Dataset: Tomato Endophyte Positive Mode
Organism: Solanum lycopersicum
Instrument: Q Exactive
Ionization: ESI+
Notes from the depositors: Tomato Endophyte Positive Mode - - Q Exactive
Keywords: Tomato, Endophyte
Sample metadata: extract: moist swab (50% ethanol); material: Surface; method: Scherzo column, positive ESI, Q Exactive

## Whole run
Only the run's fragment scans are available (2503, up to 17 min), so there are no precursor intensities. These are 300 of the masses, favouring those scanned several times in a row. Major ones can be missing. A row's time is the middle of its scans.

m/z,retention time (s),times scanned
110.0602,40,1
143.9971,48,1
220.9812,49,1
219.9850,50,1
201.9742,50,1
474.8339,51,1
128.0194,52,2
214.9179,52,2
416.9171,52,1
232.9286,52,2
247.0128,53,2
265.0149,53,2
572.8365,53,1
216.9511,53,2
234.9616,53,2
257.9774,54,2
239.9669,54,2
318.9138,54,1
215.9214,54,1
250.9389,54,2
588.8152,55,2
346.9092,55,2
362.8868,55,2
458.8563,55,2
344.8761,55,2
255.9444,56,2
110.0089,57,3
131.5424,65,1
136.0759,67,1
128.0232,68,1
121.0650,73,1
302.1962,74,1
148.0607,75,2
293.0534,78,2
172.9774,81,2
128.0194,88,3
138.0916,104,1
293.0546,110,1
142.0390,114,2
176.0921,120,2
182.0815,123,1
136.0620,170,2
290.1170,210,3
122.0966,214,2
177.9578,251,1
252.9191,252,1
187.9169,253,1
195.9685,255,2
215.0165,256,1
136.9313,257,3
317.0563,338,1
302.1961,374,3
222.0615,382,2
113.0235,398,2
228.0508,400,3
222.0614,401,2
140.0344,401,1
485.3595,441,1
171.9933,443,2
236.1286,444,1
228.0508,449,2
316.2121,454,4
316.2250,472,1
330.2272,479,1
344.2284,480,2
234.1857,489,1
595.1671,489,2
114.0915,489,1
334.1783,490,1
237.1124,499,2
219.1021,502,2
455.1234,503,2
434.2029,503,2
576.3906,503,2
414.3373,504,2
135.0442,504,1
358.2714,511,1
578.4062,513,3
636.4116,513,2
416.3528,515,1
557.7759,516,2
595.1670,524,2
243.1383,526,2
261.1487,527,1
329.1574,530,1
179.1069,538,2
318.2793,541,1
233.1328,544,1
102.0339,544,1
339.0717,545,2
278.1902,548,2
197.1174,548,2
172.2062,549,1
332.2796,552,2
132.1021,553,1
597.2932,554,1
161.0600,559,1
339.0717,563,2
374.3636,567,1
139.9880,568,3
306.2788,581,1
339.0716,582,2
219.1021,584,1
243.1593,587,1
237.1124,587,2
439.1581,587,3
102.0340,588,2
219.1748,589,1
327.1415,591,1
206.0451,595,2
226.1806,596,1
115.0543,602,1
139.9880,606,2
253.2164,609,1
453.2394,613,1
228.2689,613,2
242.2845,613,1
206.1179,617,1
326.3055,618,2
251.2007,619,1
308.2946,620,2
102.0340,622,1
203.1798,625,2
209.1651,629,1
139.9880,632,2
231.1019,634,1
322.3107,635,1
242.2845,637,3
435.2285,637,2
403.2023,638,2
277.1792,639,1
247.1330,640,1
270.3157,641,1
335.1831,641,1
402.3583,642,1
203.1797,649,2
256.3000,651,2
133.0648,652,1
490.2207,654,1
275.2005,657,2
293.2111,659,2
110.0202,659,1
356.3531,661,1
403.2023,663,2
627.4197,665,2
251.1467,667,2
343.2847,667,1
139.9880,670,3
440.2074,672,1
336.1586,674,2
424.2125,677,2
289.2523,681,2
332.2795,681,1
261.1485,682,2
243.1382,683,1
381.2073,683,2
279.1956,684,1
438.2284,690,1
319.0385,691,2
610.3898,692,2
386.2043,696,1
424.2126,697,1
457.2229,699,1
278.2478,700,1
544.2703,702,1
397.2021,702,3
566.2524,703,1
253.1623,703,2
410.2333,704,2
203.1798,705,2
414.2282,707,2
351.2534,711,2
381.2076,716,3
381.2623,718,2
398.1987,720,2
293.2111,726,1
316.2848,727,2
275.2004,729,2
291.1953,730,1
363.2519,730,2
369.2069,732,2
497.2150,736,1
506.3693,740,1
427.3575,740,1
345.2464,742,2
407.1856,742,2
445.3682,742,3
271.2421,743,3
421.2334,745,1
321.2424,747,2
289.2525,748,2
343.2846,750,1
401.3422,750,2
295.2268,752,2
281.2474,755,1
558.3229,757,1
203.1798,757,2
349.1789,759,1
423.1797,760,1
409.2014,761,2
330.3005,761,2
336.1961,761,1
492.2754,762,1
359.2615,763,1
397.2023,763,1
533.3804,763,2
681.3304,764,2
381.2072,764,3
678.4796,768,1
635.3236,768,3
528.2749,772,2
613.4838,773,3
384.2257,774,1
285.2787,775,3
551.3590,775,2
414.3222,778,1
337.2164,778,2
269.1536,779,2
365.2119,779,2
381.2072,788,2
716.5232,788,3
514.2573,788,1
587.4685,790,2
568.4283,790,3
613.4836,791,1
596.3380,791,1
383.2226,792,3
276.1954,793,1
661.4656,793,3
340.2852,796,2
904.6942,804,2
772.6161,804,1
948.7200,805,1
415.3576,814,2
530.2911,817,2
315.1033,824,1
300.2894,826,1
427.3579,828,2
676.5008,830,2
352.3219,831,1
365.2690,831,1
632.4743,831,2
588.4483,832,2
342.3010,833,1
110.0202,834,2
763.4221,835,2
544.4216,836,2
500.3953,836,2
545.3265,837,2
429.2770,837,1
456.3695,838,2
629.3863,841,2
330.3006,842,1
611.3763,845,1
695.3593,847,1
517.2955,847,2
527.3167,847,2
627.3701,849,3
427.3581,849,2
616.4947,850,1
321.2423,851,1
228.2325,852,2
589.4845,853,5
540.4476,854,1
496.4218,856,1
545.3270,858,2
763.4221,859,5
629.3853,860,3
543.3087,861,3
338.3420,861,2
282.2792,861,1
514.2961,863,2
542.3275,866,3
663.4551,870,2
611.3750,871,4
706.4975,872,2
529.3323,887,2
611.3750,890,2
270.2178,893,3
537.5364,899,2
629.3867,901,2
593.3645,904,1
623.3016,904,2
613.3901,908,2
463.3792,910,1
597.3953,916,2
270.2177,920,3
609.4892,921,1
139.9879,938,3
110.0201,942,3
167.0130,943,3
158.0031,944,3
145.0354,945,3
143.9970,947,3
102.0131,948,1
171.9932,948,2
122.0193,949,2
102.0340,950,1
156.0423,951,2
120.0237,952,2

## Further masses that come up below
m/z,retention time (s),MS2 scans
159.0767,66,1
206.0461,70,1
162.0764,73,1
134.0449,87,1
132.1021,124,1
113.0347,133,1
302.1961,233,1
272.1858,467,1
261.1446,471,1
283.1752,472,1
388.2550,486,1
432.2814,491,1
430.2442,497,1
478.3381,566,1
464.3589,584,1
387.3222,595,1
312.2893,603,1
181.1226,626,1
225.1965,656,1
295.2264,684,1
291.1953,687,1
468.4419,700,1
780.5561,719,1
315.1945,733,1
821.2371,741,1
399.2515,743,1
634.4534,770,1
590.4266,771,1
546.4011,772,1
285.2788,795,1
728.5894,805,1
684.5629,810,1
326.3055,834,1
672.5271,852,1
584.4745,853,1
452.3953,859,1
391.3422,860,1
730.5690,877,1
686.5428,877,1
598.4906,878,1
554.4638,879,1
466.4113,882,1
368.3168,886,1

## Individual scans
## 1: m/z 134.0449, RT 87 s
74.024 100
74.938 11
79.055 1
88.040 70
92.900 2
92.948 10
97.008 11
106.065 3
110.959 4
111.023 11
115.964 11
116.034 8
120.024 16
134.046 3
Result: Tentatively Aspartic acid, NC(CC(=O)O)C(=O)O (C4H7NO4, [M+H]+). A better scan would help confirm this. Estimated probability 0.50.
Assigned peaks: 74.024 C2H4NO2+ | 88.040 C3H6NO2+ | 116.034 C4H6NO3+ | 134.046 precursor
Structure candidates for C4H7NO4 [M+H]+, most likely first: 50% Aspartic acid, NC(CC(=O)O)C(=O)O | 50% something else

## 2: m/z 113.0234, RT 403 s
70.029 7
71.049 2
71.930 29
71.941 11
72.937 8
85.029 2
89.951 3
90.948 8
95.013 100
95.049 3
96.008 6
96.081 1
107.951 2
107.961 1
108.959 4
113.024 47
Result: Tentatively 2-Furoic acid, O=C(O)c1ccco1 or a related isomer (C5H4O3, [M+H]+). Estimated probability 0.53.
Assigned peaks: 95.013 C5H3O2+ | 113.024 precursor
Structure candidates for C5H4O3 [M+H]+, most likely first: 42% 2-Furoic acid, O=C(O)c1ccco1 | 3% 3-Furoic acid, O=C(O)c1ccoc1 | 55% something else

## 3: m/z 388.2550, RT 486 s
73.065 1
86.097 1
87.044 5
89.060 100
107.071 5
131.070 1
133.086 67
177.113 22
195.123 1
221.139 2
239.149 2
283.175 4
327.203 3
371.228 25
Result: Best structure, with high confidence: Octaethylene glycol, OCCOCCOCCOCCOCCOCCOCCOCCO (C16H34O9, [M+NH4]+). Estimated probability 0.91.
Assigned peaks: 87.044 C4H7O2+ | 89.060 C4H9O2+ (piece *CCOCCO) | 107.071 C4H11O3+ (piece *OCCOCCO) | 133.086 C6H13O3+ (piece *CCOCCOCCO) | 177.113 C8H17O4+ (piece *CCOCCOCCOCCO) | 283.175 C12H27O7+ (piece *OCCOCCOCCOCCOCCOCCO) | 371.228 C16H35O9+
Structure candidates for C16H34O9 [M+NH4]+, most likely first: 91% Octaethylene glycol, OCCOCCOCCOCCOCCOCCOCCOCCO | 9% something else

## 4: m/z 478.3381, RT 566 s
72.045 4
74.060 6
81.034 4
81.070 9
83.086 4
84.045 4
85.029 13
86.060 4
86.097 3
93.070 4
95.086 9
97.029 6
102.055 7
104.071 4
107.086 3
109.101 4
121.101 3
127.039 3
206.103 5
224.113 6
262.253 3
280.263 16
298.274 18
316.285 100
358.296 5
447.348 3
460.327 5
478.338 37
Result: A weak lead: HexCer 18:0;O2, C24H47NO8, [M+H]+. Estimated probability 0.59.
Assigned peaks: 72.045 C3H6NO+ | 74.060 C3H8NO+ | 81.070 C6H9+ | 85.029 C4H5O2+ | 95.086 C7H11+ | 97.029 C5H5O2+ | 102.055 C4H8NO2+ | 206.103 C8H16NO5+ | 224.113 C8H18NO6+ | 280.263 C18H34NO+ | 298.274 C18H36NO2+ | 316.285 C18H38NO3+ | 358.296 C20H40NO4+ | 460.327 C24H46NO7+ | 478.338 precursor

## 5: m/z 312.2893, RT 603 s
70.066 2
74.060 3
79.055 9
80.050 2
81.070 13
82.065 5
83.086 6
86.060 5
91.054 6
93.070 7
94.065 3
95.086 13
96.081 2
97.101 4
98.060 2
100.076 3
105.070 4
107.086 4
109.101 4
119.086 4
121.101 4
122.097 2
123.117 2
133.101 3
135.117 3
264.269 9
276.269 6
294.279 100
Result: A weak lead: SPB 19:2;O2, C19H37NO2, [M+H]+. Estimated probability 0.84.
Assigned peaks: 79.055 C6H7+ | 81.070 C6H9+ | 82.065 C5H8N+ | 83.086 C6H11+ | 86.060 C4H8NO+ | 91.054 C7H7+ | 93.070 C7H9+ | 95.086 C7H11+ | 105.070 C8H9+ | 107.086 C8H11+ | 109.101 C8H13+ | 121.101 C9H13+ | 264.269 C18H34N+ | 276.269 C19H34N+ | 294.279 C19H36NO+

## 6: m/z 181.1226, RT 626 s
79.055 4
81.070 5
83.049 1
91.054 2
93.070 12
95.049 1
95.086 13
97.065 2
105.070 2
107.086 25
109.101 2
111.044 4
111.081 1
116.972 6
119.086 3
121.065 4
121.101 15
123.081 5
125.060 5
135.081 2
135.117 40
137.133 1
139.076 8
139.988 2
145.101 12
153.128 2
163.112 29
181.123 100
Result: Dihydroactinidiolide, C11H16O2, [M+H]+, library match (level 2). SMILES C1(=O)C=C2C(C)(C)CCCC2(C)O1.
Assigned peaks: 79.055 C6H7+ | 81.070 C6H9+ | 91.054 C7H7+ | 93.070 C7H9+ | 95.086 C7H11+ | 97.065 C6H9O+ | 105.070 C8H9+ | 107.086 C8H11+ | 109.101 C8H13+ | 111.044 C6H7O2+ | 119.086 C9H11+ | 121.065 C8H9O+ | 121.101 C9H13+ | 123.081 C8H11O+ | 125.060 C7H9O2+ | 135.117 C10H15+ | 137.133 C10H17+ | 139.076 C8H11O2+ | 145.101 C11H13+ | 153.128 C10H17O+ | 163.112 C11H15O+ | 181.123 precursor

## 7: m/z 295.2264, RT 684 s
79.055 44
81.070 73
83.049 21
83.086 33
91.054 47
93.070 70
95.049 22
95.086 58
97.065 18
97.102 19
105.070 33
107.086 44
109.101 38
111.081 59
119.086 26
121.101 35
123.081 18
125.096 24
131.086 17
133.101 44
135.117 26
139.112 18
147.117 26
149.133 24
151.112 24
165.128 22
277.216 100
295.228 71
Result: A weak lead: FA 18:3;O, C18H30O3, [M+H]+. Estimated probability 0.53.
Assigned peaks: 79.055 C6H7+ | 81.070 C6H9+ | 83.049 C5H7O+ | 83.086 C6H11+ | 91.054 C7H7+ | 93.070 C7H9+ | 95.049 C6H7O+ | 95.086 C7H11+ | 97.065 C6H9O+ | 97.102 C7H13+ | 105.070 C8H9+ | 107.086 C8H11+ | 109.101 C8H13+ | 111.081 C7H11O+ | 119.086 C9H11+ | 121.101 C9H13+ | 123.081 C8H11O+ | 125.096 C8H13O+ | 131.086 C10H11+ | 133.101 C10H13+ | 135.117 C10H15+ | 139.112 C9H15O+ | 147.117 C11H15+ | 149.133 C11H17+ | 151.112 C10H15O+ | 165.128 C11H17O+ | 277.216 C18H29O2+ | 295.228 precursor

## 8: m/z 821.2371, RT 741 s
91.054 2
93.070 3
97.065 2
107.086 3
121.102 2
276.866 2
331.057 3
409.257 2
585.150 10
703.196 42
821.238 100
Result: Tentatively O=C(Cc1ccccc1)Oc1c(OC(=O)Cc2ccccc2)c(-c2ccc(O)cc2)c(OC(=O)Cc2ccccc2)c(OC(=O)Cc2ccccc2)c1-c1ccc(O)cc1 or a related isomer (C50H38O10, [M+Na]+). Estimated probability 0.50.
Assigned peaks: 91.054 C7H7+ | 93.070 C7H9+ | 107.086 C8H11+ | 121.102 C9H13+ | 331.057 C18H12NaO5+ | 821.238 precursor
Structure candidates for C50H38O10 [M+Na]+, most likely first: 39% O=C(Cc1ccccc1)Oc1c(OC(=O)Cc2ccccc2)c(-c2ccc(O)cc2)c(OC(=O)Cc2ccccc2)c(OC(=O)Cc2ccccc2)c1-c1ccc(O)cc1 | 3% O=C(Cc1ccccc1)Oc1ccc(-c2c(O)c(OC(=O)Cc3ccccc3)c(-c3ccc(O)cc3)c(OC(=O)Cc3ccccc3)c2OC(=O)Cc2ccccc2)cc1 (in silico) | 58% something else

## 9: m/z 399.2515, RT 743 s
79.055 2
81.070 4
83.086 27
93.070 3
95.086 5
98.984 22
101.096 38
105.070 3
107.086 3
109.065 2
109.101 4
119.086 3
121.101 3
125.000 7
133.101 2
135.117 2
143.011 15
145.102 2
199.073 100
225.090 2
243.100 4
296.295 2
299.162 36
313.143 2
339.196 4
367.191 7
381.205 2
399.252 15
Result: Tentative: Tri(butoxyethyl)phosphate (C18H39O7P, [M+H]+), CCCCOCCOP(=O)(OCCOCCCC)OCCOCCCC, or a close isomer.
Assigned peaks: 83.086 C6H11+ | 98.984 H4O4P+ | 101.096 C6H13O+ | 125.000 C2H6O4P+ | 143.011 C2H8O5P+ | 199.073 C6H16O5P+ | 225.090 C8H18O5P+ | 243.100 C8H20O6P+ | 299.162 C12H28O6P+ | 399.252 precursor

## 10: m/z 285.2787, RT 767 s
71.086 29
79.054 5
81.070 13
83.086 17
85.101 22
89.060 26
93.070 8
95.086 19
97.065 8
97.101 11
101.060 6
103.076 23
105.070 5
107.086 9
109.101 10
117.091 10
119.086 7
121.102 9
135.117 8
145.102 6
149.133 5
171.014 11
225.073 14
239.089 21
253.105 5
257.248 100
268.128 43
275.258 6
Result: [M+H]+ of C18H36O2; probably ethyl hexadecanoate, CCCCCCCCCCCCCCCC(=O)OCC or a near isomer. Estimated probability 0.82.
Assigned peaks: 71.086 C5H11+ | 79.054 C6H7+ | 81.070 C6H9+ | 83.086 C6H11+ | 85.101 C6H13+ | 93.070 C7H9+ | 95.086 C7H11+ | 97.065 C6H9O+ | 97.101 C7H13+ | 101.060 C5H9O2+ | 103.076 C5H11O2+ | 107.086 C8H11+ | 109.101 C8H13+ | 117.091 C6H13O2+ | 121.102 C9H13+ | 135.117 C10H15+ | 149.133 C11H17+ | 257.248 C16H33O2+
Structure candidates for C18H36O2 [M+H]+, most likely first: 48% ethyl hexadecanoate, CCCCCCCCCCCCCCCC(=O)OCC | 10% stearic acid, CCCCCCCCCCCCCCCCCC(=O)O | 42% something else

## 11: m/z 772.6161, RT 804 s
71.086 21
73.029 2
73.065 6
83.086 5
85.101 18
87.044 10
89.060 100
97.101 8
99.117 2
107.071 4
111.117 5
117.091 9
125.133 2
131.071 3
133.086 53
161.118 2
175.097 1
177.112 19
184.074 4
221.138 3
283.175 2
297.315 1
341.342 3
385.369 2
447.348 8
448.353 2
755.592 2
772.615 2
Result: Tentatively CCCCCCCCCCCCCCCCCCOCCOCCOCCOCCOCCOCCOCCOCCOCCOCCOCCO or a related isomer (C40H82O12, [M+NH4]+). Estimated probability 0.56. Class: Organooxygen compounds.
Assigned peaks: 71.086 C5H11+ | 73.065 C4H9O+ | 83.086 C6H11+ | 85.101 C6H13+ | 87.044 C4H7O2+ | 89.060 C4H9O2+ | 97.101 C7H13+ | 111.117 C8H15+ | 117.091 C6H13O2+ | 133.086 C6H13O3+ | 177.112 C8H17O4+ | 772.615 precursor

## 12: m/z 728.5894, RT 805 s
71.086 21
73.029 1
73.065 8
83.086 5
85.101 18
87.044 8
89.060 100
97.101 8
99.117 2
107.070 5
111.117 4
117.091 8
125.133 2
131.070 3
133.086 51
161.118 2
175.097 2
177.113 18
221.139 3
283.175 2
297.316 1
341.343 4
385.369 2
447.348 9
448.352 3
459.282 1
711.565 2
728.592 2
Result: Tentatively CCCCCCCCCCCCCCCCCCOCCOCCOCCOCCOCCOCCOCCOCCOCCOCCO or a related isomer (C38H78O11, [M+NH4]+). Estimated probability 0.52.
Assigned peaks: 71.086 C5H11+ | 73.065 C4H9O+ | 83.086 C6H11+ | 85.101 C6H13+ | 87.044 C4H7O2+ | 97.101 C7H13+ | 107.070 C4H11O3+ | 117.091 C6H13O2+ | 728.592 precursor

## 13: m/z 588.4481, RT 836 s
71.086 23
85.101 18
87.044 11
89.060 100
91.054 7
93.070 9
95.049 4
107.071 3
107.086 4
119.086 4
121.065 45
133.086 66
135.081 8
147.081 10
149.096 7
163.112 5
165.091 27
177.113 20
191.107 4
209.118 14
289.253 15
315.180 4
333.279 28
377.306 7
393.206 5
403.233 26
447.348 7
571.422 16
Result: Tentatively CCCCCCCCCCCCc1ccc(OCCOCCOCCOCCOCCOCCOCCO)cc1 or a related isomer (C32H58O8, [M+NH4]+). Estimated probability 0.52.
Assigned peaks: 71.086 C5H11+ | 85.101 C6H13+ | 87.044 C4H7O2+ | 91.054 C7H7+ | 93.070 C7H9+ | 119.086 C9H11+ | 121.065 C8H9O+ | 135.081 C9H11O+ | 147.081 C10H11O+ | 149.096 C10H13O+ | 163.112 C11H15O+ | 165.091 C10H13O2+ | 209.118 C12H17O3+ | 289.253 C20H33O+ | 315.180 C16H27O6+ | 403.233 C20H35O8+ | 571.422 C32H59O8+
Structure candidates for C32H58O8 [M+NH4]+, most likely first: 9% CCCCCCCCCCCCc1ccc(OCCOCCOCCOCCOCCOCCOCCO)cc1 | 3% CCCCCCCCCCC(C)c1ccc(OCCOCCOCCOCCOCCOCCOCCO)cc1 (in silico) | 88% something else

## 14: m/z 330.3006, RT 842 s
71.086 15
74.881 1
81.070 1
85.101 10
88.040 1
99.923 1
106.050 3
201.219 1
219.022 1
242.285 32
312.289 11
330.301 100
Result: Tentatively N-hexadecyl-2,3-dihydroxypropanamide, CCCCCCCCCCCCCCCCNC(=O)C(O)CO or a related isomer (C19H39NO3, [M+H]+). Estimated probability 0.68.
Assigned peaks: 71.086 C5H11+ | 85.101 C6H13+ | 88.040 C3H6NO2+ | 106.050 C3H8NO3+ | 242.285 C16H36N+ | 312.289 C19H38NO2+ | 330.301 precursor

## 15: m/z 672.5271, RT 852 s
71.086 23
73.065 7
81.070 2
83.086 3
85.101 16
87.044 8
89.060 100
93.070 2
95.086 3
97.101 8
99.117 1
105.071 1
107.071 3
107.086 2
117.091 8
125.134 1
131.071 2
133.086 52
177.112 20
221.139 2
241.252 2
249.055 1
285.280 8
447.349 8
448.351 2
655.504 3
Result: Tentatively CCCCCCCCCCCCCCOCCOCCOCCOCCOCCOCCOCCOCCOCCOCCO or a related isomer (C34H70O11, [M+NH4]+). Estimated probability 0.58.
Assigned peaks: 71.086 C5H11+ | 73.065 C4H9O+ | 85.101 C6H13+ | 87.044 C4H7O2+ | 89.060 C4H9O2+ | 97.101 C7H13+ | 117.091 C6H13O2+ | 133.086 C6H13O3+ | 177.112 C8H17O4+ | 285.280 C18H37O2+

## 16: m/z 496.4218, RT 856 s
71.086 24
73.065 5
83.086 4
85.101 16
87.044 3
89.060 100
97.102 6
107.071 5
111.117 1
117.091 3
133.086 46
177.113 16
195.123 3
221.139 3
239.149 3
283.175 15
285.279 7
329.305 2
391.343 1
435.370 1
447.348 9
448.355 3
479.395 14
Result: Tentatively 3,6,9,12,15,18-Hexaoxadotriacontan-1-ol, CCCCCCCCCCCCCCOCCOCCOCCOCCOCCOCCO or a related isomer (C26H54O7, [M+NH4]+). Estimated probability 0.57.
Assigned peaks: 71.086 C5H11+ | 73.065 C4H9O+ | 85.101 C6H13+ | 97.102 C7H13+ | 107.071 C4H11O3+ | 283.175 C12H27O7+ | 479.395 C26H55O7+

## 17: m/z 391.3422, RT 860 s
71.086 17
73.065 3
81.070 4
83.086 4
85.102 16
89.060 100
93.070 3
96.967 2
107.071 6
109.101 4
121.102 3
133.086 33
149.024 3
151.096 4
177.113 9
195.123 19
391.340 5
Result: [M+H]+ of C22H46O5; probably 2-[2-[2-(2-tetradecoxyethoxy)ethoxy]ethoxy]ethanol, CCCCCCCCCCCCCCOCCOCCOCCOCCO or a near isomer. Estimated probability 0.70.
Assigned peaks: 71.086 C5H11+ | 83.086 C6H11+ | 85.102 C6H13+ | 107.071 C4H11O3+ | 151.096 C6H15O4+ | 195.123 C8H19O5+ | 391.340 precursor

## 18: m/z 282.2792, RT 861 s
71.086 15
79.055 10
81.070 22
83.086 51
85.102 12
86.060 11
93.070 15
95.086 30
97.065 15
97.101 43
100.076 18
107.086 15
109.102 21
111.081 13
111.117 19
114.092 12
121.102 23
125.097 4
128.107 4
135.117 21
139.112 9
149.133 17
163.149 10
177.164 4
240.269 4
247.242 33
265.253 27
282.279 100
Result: A weak lead: FA 18:1 amide, C18H35NO, [M+H]+. Estimated probability 0.52.
Assigned peaks: 71.086 C5H11+ | 79.055 C6H7+ | 81.070 C6H9+ | 83.086 C6H11+ | 85.102 C6H13+ | 86.060 C4H8NO+ | 93.070 C7H9+ | 95.086 C7H11+ | 97.065 C6H9O+ | 97.101 C7H13+ | 100.076 C5H10NO+ | 107.086 C8H11+ | 109.102 C8H13+ | 111.081 C7H11O+ | 111.117 C8H15+ | 114.092 C6H12NO+ | 121.102 C9H13+ | 125.097 C8H13O+ | 128.107 C7H14NO+ | 135.117 C10H15+ | 139.112 C9H15O+ | 149.133 C11H17+ | 240.269 C16H34N+ | 247.242 C18H31+ | 265.253 C18H33O+ | 282.279 precursor

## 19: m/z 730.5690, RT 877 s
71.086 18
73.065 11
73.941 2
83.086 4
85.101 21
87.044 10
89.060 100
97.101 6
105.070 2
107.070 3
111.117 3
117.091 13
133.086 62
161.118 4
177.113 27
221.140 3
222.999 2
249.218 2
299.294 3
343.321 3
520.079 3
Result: Tentatively CCCCCCCCCCCCCCCOCCOCCOCCOCCOCCOCCOCCOCCOCCOCCOCCO or a related isomer (C37H76O12, [M+NH4]+). Estimated probability 0.52.
Assigned peaks: 71.086 C5H11+ | 73.065 C4H9O+ | 85.101 C6H13+ | 87.044 C4H7O2+ | 89.060 C4H9O2+ | 97.101 C7H13+ | 117.091 C6H13O2+ | 133.086 C6H13O3+ | 177.113 C8H17O4+

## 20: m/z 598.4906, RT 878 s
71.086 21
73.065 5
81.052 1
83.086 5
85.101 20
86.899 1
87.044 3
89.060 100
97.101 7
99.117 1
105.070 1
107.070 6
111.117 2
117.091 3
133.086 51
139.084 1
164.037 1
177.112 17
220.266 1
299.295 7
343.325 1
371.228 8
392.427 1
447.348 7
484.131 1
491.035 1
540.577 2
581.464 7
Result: Tentatively CCCCCCCCCCCCCCCOCCOCCOCCOCCOCCOCCOCCOCCO or a related isomer (C31H64O9, [M+NH4]+). Estimated probability 0.67. Class: Organooxygen compounds.
Assigned peaks: 71.086 C5H11+ | 73.065 C4H9O+ | 83.086 C6H11+ | 85.101 C6H13+ | 97.101 C7H13+ | 107.070 C4H11O3+ | 299.295 C19H39O2+ | 371.228 C16H35O9+ | 581.464 C31H65O9+

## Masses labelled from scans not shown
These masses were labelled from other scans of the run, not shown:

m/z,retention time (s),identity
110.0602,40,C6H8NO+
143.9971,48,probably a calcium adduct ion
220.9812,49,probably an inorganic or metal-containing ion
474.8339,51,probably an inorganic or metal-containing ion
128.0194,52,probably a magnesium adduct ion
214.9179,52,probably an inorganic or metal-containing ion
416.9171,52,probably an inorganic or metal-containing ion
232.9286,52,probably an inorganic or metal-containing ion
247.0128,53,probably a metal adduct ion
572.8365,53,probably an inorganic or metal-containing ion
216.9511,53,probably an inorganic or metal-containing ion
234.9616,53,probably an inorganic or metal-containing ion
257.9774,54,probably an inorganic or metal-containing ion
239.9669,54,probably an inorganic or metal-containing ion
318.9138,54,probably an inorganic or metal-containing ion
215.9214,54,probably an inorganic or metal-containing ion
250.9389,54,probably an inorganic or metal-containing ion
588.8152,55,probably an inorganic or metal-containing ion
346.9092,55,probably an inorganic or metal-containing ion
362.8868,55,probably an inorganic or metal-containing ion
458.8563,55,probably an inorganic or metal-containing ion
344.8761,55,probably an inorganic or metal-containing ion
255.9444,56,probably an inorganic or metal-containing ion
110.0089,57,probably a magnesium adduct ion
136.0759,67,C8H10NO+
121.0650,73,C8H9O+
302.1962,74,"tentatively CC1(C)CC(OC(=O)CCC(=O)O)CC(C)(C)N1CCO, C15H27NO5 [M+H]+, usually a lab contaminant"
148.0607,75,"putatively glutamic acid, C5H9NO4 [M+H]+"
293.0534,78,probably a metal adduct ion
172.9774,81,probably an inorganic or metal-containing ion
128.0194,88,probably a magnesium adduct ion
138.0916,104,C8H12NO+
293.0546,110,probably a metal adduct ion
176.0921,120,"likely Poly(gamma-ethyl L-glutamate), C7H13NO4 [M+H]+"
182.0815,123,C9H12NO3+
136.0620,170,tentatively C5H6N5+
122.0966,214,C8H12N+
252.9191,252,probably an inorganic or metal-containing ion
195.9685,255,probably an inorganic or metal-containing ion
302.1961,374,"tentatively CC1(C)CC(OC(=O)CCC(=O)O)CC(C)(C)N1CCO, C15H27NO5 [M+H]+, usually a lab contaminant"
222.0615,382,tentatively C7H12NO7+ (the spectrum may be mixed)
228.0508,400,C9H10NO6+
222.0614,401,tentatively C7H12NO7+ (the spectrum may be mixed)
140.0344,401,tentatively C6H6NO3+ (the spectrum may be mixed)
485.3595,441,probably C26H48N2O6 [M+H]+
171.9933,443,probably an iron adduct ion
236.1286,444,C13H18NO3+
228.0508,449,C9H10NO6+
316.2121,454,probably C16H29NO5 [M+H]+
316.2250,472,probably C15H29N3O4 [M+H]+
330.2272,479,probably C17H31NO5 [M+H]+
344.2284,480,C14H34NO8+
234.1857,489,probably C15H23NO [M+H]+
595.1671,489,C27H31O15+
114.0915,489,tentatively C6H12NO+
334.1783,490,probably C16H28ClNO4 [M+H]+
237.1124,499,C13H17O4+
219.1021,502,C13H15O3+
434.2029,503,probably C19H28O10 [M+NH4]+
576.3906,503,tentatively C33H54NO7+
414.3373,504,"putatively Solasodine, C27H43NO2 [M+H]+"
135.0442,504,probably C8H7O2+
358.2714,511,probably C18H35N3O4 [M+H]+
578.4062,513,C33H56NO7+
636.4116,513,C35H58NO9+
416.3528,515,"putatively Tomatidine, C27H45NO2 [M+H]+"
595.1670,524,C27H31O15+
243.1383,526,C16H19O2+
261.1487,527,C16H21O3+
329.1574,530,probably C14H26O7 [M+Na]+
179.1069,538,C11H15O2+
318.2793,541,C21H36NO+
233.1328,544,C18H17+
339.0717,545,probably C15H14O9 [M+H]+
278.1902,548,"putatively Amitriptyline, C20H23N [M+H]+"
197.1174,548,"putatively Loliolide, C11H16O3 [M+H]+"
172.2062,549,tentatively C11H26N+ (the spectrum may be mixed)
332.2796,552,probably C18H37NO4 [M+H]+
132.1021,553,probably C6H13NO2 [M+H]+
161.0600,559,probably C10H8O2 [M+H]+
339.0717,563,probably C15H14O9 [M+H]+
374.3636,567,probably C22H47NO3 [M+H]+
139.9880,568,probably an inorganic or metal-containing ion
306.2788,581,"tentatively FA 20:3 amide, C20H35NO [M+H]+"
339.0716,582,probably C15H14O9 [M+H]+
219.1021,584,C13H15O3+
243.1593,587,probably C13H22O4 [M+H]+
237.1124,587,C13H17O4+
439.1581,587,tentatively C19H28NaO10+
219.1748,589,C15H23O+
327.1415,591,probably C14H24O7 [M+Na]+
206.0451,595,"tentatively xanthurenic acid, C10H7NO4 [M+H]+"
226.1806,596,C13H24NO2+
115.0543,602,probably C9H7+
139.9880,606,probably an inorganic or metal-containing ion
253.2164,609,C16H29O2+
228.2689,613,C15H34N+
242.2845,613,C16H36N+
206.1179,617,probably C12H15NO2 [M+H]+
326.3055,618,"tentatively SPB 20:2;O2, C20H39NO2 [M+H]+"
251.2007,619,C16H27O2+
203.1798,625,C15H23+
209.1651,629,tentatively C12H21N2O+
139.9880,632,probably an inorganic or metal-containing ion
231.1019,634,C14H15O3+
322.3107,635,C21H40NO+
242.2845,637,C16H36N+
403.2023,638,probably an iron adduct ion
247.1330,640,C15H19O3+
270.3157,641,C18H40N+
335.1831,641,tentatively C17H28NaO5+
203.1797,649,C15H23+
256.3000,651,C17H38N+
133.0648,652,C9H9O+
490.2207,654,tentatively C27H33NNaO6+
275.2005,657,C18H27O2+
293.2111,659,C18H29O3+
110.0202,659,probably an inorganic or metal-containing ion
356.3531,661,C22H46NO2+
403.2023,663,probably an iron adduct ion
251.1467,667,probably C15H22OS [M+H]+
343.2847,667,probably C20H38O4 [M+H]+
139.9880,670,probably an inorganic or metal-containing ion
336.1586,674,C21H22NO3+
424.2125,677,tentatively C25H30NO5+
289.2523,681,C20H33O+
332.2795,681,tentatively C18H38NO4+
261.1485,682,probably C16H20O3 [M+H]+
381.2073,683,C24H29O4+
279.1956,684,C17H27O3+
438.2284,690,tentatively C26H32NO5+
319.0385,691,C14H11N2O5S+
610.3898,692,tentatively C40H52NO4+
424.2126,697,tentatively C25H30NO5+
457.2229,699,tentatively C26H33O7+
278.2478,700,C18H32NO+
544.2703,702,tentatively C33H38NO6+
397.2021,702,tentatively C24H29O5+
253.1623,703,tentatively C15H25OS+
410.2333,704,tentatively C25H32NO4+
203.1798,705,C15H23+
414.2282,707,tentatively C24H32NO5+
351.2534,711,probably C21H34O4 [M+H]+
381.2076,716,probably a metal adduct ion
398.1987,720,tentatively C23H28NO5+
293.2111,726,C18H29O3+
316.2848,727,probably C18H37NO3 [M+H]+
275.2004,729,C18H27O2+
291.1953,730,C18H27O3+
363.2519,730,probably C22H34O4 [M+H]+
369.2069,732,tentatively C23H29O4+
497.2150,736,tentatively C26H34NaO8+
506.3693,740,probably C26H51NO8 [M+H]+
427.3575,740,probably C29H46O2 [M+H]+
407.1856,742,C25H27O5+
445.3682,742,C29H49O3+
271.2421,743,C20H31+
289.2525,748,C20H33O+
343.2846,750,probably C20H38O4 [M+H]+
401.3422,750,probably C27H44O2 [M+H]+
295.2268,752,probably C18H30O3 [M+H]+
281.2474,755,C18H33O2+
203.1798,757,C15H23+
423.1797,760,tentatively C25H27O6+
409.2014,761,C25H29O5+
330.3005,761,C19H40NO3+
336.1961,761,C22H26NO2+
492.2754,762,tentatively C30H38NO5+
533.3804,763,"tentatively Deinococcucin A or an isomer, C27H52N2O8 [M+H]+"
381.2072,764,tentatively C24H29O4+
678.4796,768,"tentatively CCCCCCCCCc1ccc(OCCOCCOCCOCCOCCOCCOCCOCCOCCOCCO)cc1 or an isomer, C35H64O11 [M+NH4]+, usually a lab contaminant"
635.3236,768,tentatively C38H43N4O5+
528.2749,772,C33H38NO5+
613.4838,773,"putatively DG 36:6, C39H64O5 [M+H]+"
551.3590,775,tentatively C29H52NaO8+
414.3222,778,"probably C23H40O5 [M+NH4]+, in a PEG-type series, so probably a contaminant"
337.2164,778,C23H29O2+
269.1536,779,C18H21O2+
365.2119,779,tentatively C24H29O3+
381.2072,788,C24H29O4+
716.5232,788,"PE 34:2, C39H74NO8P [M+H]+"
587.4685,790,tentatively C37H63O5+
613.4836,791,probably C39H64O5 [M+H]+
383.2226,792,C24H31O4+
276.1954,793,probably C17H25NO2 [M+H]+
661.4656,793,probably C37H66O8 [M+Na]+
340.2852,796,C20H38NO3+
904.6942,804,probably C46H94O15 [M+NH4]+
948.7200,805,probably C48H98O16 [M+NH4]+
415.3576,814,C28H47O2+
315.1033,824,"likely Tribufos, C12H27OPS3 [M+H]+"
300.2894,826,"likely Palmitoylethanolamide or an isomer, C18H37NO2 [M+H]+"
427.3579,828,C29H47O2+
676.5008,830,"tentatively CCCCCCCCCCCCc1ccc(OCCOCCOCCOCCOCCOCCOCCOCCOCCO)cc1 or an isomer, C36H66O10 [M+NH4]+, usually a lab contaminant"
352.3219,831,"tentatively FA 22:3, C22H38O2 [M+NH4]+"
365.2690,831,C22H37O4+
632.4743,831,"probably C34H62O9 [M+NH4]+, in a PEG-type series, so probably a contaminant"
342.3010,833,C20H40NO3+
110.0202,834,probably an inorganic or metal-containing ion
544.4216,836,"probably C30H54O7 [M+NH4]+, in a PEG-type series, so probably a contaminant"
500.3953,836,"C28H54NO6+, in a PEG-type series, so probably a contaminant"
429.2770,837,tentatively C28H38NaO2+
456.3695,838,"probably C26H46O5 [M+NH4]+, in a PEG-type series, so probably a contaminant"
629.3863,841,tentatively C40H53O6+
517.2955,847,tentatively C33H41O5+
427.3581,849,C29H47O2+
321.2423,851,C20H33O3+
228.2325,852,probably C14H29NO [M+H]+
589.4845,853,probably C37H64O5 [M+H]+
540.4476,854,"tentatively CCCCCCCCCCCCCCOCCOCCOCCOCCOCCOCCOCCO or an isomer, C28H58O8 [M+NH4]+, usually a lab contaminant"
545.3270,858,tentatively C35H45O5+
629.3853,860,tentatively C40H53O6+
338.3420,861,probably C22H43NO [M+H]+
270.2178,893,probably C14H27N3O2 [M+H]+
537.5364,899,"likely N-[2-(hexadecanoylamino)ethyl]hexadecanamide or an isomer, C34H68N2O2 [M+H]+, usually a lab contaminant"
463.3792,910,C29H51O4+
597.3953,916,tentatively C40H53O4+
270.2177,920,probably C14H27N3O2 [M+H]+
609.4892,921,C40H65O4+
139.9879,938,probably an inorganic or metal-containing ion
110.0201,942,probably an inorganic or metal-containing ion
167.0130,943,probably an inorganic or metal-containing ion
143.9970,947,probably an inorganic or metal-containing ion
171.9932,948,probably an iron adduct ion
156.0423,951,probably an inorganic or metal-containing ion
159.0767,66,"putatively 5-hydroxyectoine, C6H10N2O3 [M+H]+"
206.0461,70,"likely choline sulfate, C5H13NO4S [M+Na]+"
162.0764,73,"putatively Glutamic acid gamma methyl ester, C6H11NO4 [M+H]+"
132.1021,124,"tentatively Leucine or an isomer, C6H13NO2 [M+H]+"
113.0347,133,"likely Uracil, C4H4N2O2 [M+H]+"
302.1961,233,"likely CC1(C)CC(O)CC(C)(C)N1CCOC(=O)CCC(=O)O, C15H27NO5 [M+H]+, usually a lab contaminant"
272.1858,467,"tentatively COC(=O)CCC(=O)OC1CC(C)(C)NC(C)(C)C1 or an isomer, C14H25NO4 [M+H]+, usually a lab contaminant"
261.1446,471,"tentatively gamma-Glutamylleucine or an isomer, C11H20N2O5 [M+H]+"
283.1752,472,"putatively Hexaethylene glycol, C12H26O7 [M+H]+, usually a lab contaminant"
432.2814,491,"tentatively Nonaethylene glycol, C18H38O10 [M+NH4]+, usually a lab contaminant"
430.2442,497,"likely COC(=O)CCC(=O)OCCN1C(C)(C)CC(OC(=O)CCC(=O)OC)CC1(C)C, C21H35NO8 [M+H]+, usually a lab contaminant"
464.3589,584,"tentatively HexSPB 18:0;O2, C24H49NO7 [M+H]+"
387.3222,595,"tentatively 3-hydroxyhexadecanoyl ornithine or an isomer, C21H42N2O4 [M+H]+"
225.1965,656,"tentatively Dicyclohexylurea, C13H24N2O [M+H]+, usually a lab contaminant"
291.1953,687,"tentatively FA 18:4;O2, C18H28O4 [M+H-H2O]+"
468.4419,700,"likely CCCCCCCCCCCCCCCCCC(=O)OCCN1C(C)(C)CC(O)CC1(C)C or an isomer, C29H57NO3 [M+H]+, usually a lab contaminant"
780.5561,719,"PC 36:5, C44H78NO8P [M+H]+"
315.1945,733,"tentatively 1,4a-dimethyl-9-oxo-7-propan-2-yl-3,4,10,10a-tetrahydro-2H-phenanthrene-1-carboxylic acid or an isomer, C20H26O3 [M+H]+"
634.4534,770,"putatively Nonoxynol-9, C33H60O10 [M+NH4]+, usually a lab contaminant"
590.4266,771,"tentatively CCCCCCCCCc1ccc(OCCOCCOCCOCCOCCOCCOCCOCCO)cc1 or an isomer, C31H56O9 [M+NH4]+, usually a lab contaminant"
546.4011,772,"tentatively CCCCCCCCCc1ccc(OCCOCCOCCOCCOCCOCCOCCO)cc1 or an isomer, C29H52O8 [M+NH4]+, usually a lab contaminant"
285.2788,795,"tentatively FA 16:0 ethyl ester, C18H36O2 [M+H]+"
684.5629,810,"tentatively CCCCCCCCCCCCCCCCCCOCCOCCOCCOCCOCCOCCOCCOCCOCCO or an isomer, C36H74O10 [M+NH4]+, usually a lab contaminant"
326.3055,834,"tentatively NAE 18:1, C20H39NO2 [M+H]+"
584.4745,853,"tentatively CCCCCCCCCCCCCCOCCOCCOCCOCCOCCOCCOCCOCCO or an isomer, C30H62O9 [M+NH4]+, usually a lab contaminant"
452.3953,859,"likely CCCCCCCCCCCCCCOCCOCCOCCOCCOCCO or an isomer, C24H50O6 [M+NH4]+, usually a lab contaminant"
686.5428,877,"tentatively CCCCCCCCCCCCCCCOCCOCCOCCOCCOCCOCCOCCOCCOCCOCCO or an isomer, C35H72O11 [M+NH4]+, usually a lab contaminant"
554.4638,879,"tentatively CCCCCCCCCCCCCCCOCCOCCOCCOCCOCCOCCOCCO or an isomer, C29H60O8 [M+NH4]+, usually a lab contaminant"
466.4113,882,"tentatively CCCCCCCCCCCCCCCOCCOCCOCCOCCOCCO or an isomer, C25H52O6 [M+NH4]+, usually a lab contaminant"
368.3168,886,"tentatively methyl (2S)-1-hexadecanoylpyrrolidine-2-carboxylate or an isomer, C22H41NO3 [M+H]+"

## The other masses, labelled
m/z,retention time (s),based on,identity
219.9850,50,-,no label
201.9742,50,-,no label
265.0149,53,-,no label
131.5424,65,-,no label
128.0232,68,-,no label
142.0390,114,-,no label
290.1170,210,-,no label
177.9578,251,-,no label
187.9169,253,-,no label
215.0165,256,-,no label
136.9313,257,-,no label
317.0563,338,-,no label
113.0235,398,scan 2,"tentatively 2-Furoic acid or an isomer, C5H4O3 [M+H]+"
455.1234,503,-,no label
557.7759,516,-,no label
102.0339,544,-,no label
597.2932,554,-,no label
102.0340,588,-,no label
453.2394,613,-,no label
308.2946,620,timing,probably [M+H-H2O]+ of the molecule that gives 326.3055 (tentatively SPB 20:2;O2)
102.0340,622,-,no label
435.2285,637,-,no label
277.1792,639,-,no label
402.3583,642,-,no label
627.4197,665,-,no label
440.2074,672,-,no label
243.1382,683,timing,probably [M+H-H2O]+ of the molecule that gives 261.1485 (C16H20O3)
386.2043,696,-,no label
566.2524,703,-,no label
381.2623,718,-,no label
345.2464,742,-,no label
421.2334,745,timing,"probably [M+Na]+ of the molecule that gives 399.2515 (tentatively Tri(butoxyethyl)phosphate or an isomer), usually a lab contaminant"
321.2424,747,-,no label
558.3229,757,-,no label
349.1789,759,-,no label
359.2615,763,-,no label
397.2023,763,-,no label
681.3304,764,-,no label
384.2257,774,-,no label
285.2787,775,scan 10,"likely ethyl hexadecanoate or an isomer, C18H36O2 [M+H]+"
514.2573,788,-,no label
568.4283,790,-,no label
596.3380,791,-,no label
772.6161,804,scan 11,"tentatively CCCCCCCCCCCCCCCCCCOCCOCCOCCOCCOCCOCCOCCOCCOCCOCCOCCO or an isomer, C40H82O12 [M+NH4]+, usually a lab contaminant"
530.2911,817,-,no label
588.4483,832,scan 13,"tentatively CCCCCCCCCCCCc1ccc(OCCOCCOCCOCCOCCOCCOCCO)cc1 or an isomer, C32H58O8 [M+NH4]+, usually a lab contaminant"
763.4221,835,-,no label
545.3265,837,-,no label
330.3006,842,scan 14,"tentatively N-hexadecyl-2,3-dihydroxypropanamide or an isomer, C19H39NO3 [M+H]+"
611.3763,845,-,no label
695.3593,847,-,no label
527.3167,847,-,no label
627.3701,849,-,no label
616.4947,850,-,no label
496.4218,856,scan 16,"tentatively 3,6,9,12,15,18-Hexaoxadotriacontan-1-ol or an isomer, C26H54O7 [M+NH4]+, usually a lab contaminant"
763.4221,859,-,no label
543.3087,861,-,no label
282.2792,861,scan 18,"tentatively FA 18:1 amide, C18H35NO [M+H]+, usually a lab contaminant"
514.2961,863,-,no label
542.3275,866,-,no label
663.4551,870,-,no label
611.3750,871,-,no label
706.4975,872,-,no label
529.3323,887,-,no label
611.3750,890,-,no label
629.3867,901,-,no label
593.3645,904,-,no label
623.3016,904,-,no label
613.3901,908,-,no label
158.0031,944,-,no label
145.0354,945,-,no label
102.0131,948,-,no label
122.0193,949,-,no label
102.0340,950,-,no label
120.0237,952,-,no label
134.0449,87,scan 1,"tentatively Aspartic acid, C4H7NO4 [M+H]+"
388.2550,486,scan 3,"Octaethylene glycol, C16H34O9 [M+NH4]+, usually a lab contaminant"
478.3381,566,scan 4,"tentatively HexCer 18:0;O2, C24H47NO8 [M+H]+"
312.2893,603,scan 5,"tentatively SPB 19:2;O2, C19H37NO2 [M+H]+"
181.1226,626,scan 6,"putatively Dihydroactinidiolide, C11H16O2 [M+H]+"
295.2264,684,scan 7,"tentatively FA 18:3;O, C18H30O3 [M+H]+"
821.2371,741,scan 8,"tentatively O=C(Cc1ccccc1)Oc1c(OC(=O)Cc2ccccc2)c(-c2ccc(O)cc2)c(OC(=O)Cc2ccccc2)c(OC(=O)Cc2ccccc2)c1-c1ccc(O)cc1 or an isomer, C50H38O10 [M+Na]+"
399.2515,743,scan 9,"tentatively Tri(butoxyethyl)phosphate or an isomer, C18H39O7P [M+H]+, usually a lab contaminant"
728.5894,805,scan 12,"tentatively CCCCCCCCCCCCCCCCCCOCCOCCOCCOCCOCCOCCOCCOCCOCCOCCO or an isomer, C38H78O11 [M+NH4]+, usually a lab contaminant"
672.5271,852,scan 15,"tentatively CCCCCCCCCCCCCCOCCOCCOCCOCCOCCOCCOCCOCCOCCOCCO or an isomer, C34H70O11 [M+NH4]+, usually a lab contaminant"
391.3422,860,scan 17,"likely 2-[2-[2-(2-tetradecoxyethoxy)ethoxy]ethoxy]ethanol or an isomer, C22H46O5 [M+H]+, usually a lab contaminant"
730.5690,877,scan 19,"tentatively CCCCCCCCCCCCCCCOCCOCCOCCOCCOCCOCCOCCOCCOCCOCCOCCO or an isomer, C37H76O12 [M+NH4]+, usually a lab contaminant"
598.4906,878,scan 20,"tentatively CCCCCCCCCCCCCCCOCCOCCOCCOCCOCCOCCOCCOCCO or an isomer, C31H64O9 [M+NH4]+, usually a lab contaminant"

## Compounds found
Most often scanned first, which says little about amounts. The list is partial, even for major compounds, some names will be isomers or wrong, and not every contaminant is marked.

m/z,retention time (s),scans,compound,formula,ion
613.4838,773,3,putatively DG 36:6,C39H64O5,[M+H]+
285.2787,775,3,likely ethyl hexadecanoate or an isomer,C18H36O2,[M+H]+
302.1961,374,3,"tentatively CC1(C)CC(OC(=O)CCC(=O)O)CC(C)(C)N1CCO, usually a lab contaminant",C15H27NO5,[M+H]+
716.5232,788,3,PE 34:2,C39H74NO8P,[M+H]+
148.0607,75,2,putatively glutamic acid,C5H9NO4,[M+H]+
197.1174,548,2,putatively Loliolide,C11H16O3,[M+H]+
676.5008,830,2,"tentatively CCCCCCCCCCCCc1ccc(OCCOCCOCCOCCOCCOCCOCCOCCOCCO)cc1 or an isomer, usually a lab contaminant",C36H66O10,[M+NH4]+
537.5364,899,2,"likely N-[2-(hexadecanoylamino)ethyl]hexadecanamide or an isomer, usually a lab contaminant",C34H68N2O2,[M+H]+
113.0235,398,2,tentatively 2-Furoic acid or an isomer,C5H4O3,[M+H]+
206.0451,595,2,tentatively xanthurenic acid,C10H7NO4,[M+H]+
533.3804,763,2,tentatively Deinococcucin A or an isomer,C27H52N2O8,[M+H]+
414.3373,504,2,putatively Solasodine,C27H43NO2,[M+H]+
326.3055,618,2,tentatively SPB 20:2;O2,C20H39NO2,[M+H]+
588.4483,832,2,"tentatively CCCCCCCCCCCCc1ccc(OCCOCCOCCOCCOCCOCCOCCO)cc1 or an isomer, usually a lab contaminant",C32H58O8,[M+NH4]+
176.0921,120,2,likely Poly(gamma-ethyl L-glutamate),C7H13NO4,[M+H]+
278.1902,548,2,putatively Amitriptyline,C20H23N,[M+H]+
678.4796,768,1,"tentatively CCCCCCCCCc1ccc(OCCOCCOCCOCCOCCOCCOCCOCCOCCOCCO)cc1 or an isomer, usually a lab contaminant",C35H64O11,[M+NH4]+
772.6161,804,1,"tentatively CCCCCCCCCCCCCCCCCCOCCOCCOCCOCCOCCOCCOCCOCCOCCOCCOCCO or an isomer, usually a lab contaminant",C40H82O12,[M+NH4]+
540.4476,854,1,"tentatively CCCCCCCCCCCCCCOCCOCCOCCOCCOCCOCCOCCO or an isomer, usually a lab contaminant",C28H58O8,[M+NH4]+
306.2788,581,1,tentatively FA 20:3 amide,C20H35NO,[M+H]+
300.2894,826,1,likely Palmitoylethanolamide or an isomer,C18H37NO2,[M+H]+
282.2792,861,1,"tentatively FA 18:1 amide, usually a lab contaminant",C18H35NO,[M+H]+
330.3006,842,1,"tentatively N-hexadecyl-2,3-dihydroxypropanamide or an isomer",C19H39NO3,[M+H]+
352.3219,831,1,tentatively FA 22:3,C22H38O2,[M+NH4]+
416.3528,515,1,putatively Tomatidine,C27H45NO2,[M+H]+
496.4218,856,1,"tentatively 3,6,9,12,15,18-Hexaoxadotriacontan-1-ol or an isomer, usually a lab contaminant",C26H54O7,[M+NH4]+
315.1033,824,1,likely Tribufos,C12H27OPS3,[M+H]+
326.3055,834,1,tentatively NAE 18:1,C20H39NO2,[M+H]+
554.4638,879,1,"tentatively CCCCCCCCCCCCCCCOCCOCCOCCOCCOCCOCCOCCO or an isomer, usually a lab contaminant",C29H60O8,[M+NH4]+
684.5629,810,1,"tentatively CCCCCCCCCCCCCCCCCCOCCOCCOCCOCCOCCOCCOCCOCCOCCO or an isomer, usually a lab contaminant",C36H74O10,[M+NH4]+
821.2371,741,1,tentatively O=C(Cc1ccccc1)Oc1c(OC(=O)Cc2ccccc2)c(-c2ccc(O)cc2)c(OC(=O)Cc2ccccc2)c(OC(=O)Cc2ccccc2)c1-c1ccc(O)cc1 or an isomer,C50H38O10,[M+Na]+
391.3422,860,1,"likely 2-[2-[2-(2-tetradecoxyethoxy)ethoxy]ethoxy]ethanol or an isomer, usually a lab contaminant",C22H46O5,[M+H]+
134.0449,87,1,tentatively Aspartic acid,C4H7NO4,[M+H]+
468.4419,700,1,"likely CCCCCCCCCCCCCCCCCC(=O)OCCN1C(C)(C)CC(O)CC1(C)C or an isomer, usually a lab contaminant",C29H57NO3,[M+H]+
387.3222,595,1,tentatively 3-hydroxyhexadecanoyl ornithine or an isomer,C21H42N2O4,[M+H]+
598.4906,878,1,"tentatively CCCCCCCCCCCCCCCOCCOCCOCCOCCOCCOCCOCCOCCO or an isomer, usually a lab contaminant",C31H64O9,[M+NH4]+
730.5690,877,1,"tentatively CCCCCCCCCCCCCCCOCCOCCOCCOCCOCCOCCOCCOCCOCCOCCOCCO or an isomer, usually a lab contaminant",C37H76O12,[M+NH4]+
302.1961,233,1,"likely CC1(C)CC(O)CC(C)(C)N1CCOC(=O)CCC(=O)O, usually a lab contaminant",C15H27NO5,[M+H]+
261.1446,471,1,tentatively gamma-Glutamylleucine or an isomer,C11H20N2O5,[M+H]+
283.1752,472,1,"putatively Hexaethylene glycol, usually a lab contaminant",C12H26O7,[M+H]+
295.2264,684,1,tentatively FA 18:3;O,C18H30O3,[M+H]+
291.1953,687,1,tentatively FA 18:4;O2,C18H28O4,[M+H-H2O]+
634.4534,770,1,"putatively Nonoxynol-9, usually a lab contaminant",C33H60O10,[M+NH4]+
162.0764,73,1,putatively Glutamic acid gamma methyl ester,C6H11NO4,[M+H]+
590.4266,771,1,"tentatively CCCCCCCCCc1ccc(OCCOCCOCCOCCOCCOCCOCCOCCO)cc1 or an isomer, usually a lab contaminant",C31H56O9,[M+NH4]+
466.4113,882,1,"tentatively CCCCCCCCCCCCCCCOCCOCCOCCOCCOCCO or an isomer, usually a lab contaminant",C25H52O6,[M+NH4]+
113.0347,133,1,likely Uracil,C4H4N2O2,[M+H]+
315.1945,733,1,"tentatively 1,4a-dimethyl-9-oxo-7-propan-2-yl-3,4,10,10a-tetrahydro-2H-phenanthrene-1-carboxylic acid or an isomer",C20H26O3,[M+H]+
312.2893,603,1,tentatively SPB 19:2;O2,C19H37NO2,[M+H]+
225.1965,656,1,"tentatively Dicyclohexylurea, usually a lab contaminant",C13H24N2O,[M+H]+
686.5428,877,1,"tentatively CCCCCCCCCCCCCCCOCCOCCOCCOCCOCCOCCOCCOCCOCCOCCO or an isomer, usually a lab contaminant",C35H72O11,[M+NH4]+
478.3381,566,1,tentatively HexCer 18:0;O2,C24H47NO8,[M+H]+
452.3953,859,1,"likely CCCCCCCCCCCCCCOCCOCCOCCOCCOCCO or an isomer, usually a lab contaminant",C24H50O6,[M+NH4]+
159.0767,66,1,putatively 5-hydroxyectoine,C6H10N2O3,[M+H]+
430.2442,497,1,"likely COC(=O)CCC(=O)OCCN1C(C)(C)CC(OC(=O)CCC(=O)OC)CC1(C)C, usually a lab contaminant",C21H35NO8,[M+H]+
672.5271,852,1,"tentatively CCCCCCCCCCCCCCOCCOCCOCCOCCOCCOCCOCCOCCOCCOCCO or an isomer, usually a lab contaminant",C34H70O11,[M+NH4]+
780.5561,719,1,PC 36:5,C44H78NO8P,[M+H]+
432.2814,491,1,"tentatively Nonaethylene glycol, usually a lab contaminant",C18H38O10,[M+NH4]+
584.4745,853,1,"tentatively CCCCCCCCCCCCCCOCCOCCOCCOCCOCCOCCOCCOCCO or an isomer, usually a lab contaminant",C30H62O9,[M+NH4]+
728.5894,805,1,"tentatively CCCCCCCCCCCCCCCCCCOCCOCCOCCOCCOCCOCCOCCOCCOCCOCCO or an isomer, usually a lab contaminant",C38H78O11,[M+NH4]+
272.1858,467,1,"tentatively COC(=O)CCC(=O)OC1CC(C)(C)NC(C)(C)C1 or an isomer, usually a lab contaminant",C14H25NO4,[M+H]+
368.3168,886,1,tentatively methyl (2S)-1-hexadecanoylpyrrolidine-2-carboxylate or an isomer,C22H41NO3,[M+H]+
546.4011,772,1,"tentatively CCCCCCCCCc1ccc(OCCOCCOCCOCCOCCOCCOCCO)cc1 or an isomer, usually a lab contaminant",C29H52O8,[M+NH4]+
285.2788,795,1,tentatively FA 16:0 ethyl ester,C18H36O2,[M+H]+
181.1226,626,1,putatively Dihydroactinidiolide,C11H16O2,[M+H]+
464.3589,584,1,tentatively HexSPB 18:0;O2,C24H49NO7,[M+H]+
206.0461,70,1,likely choline sulfate,C5H13NO4S,[M+Na]+
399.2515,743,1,"tentatively Tri(butoxyethyl)phosphate or an isomer, usually a lab contaminant",C18H39O7P,[M+H]+
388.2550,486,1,"Octaethylene glycol, usually a lab contaminant",C16H34O9,[M+NH4]+
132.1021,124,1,tentatively Leucine or an isomer,C6H13NO2,[M+H]+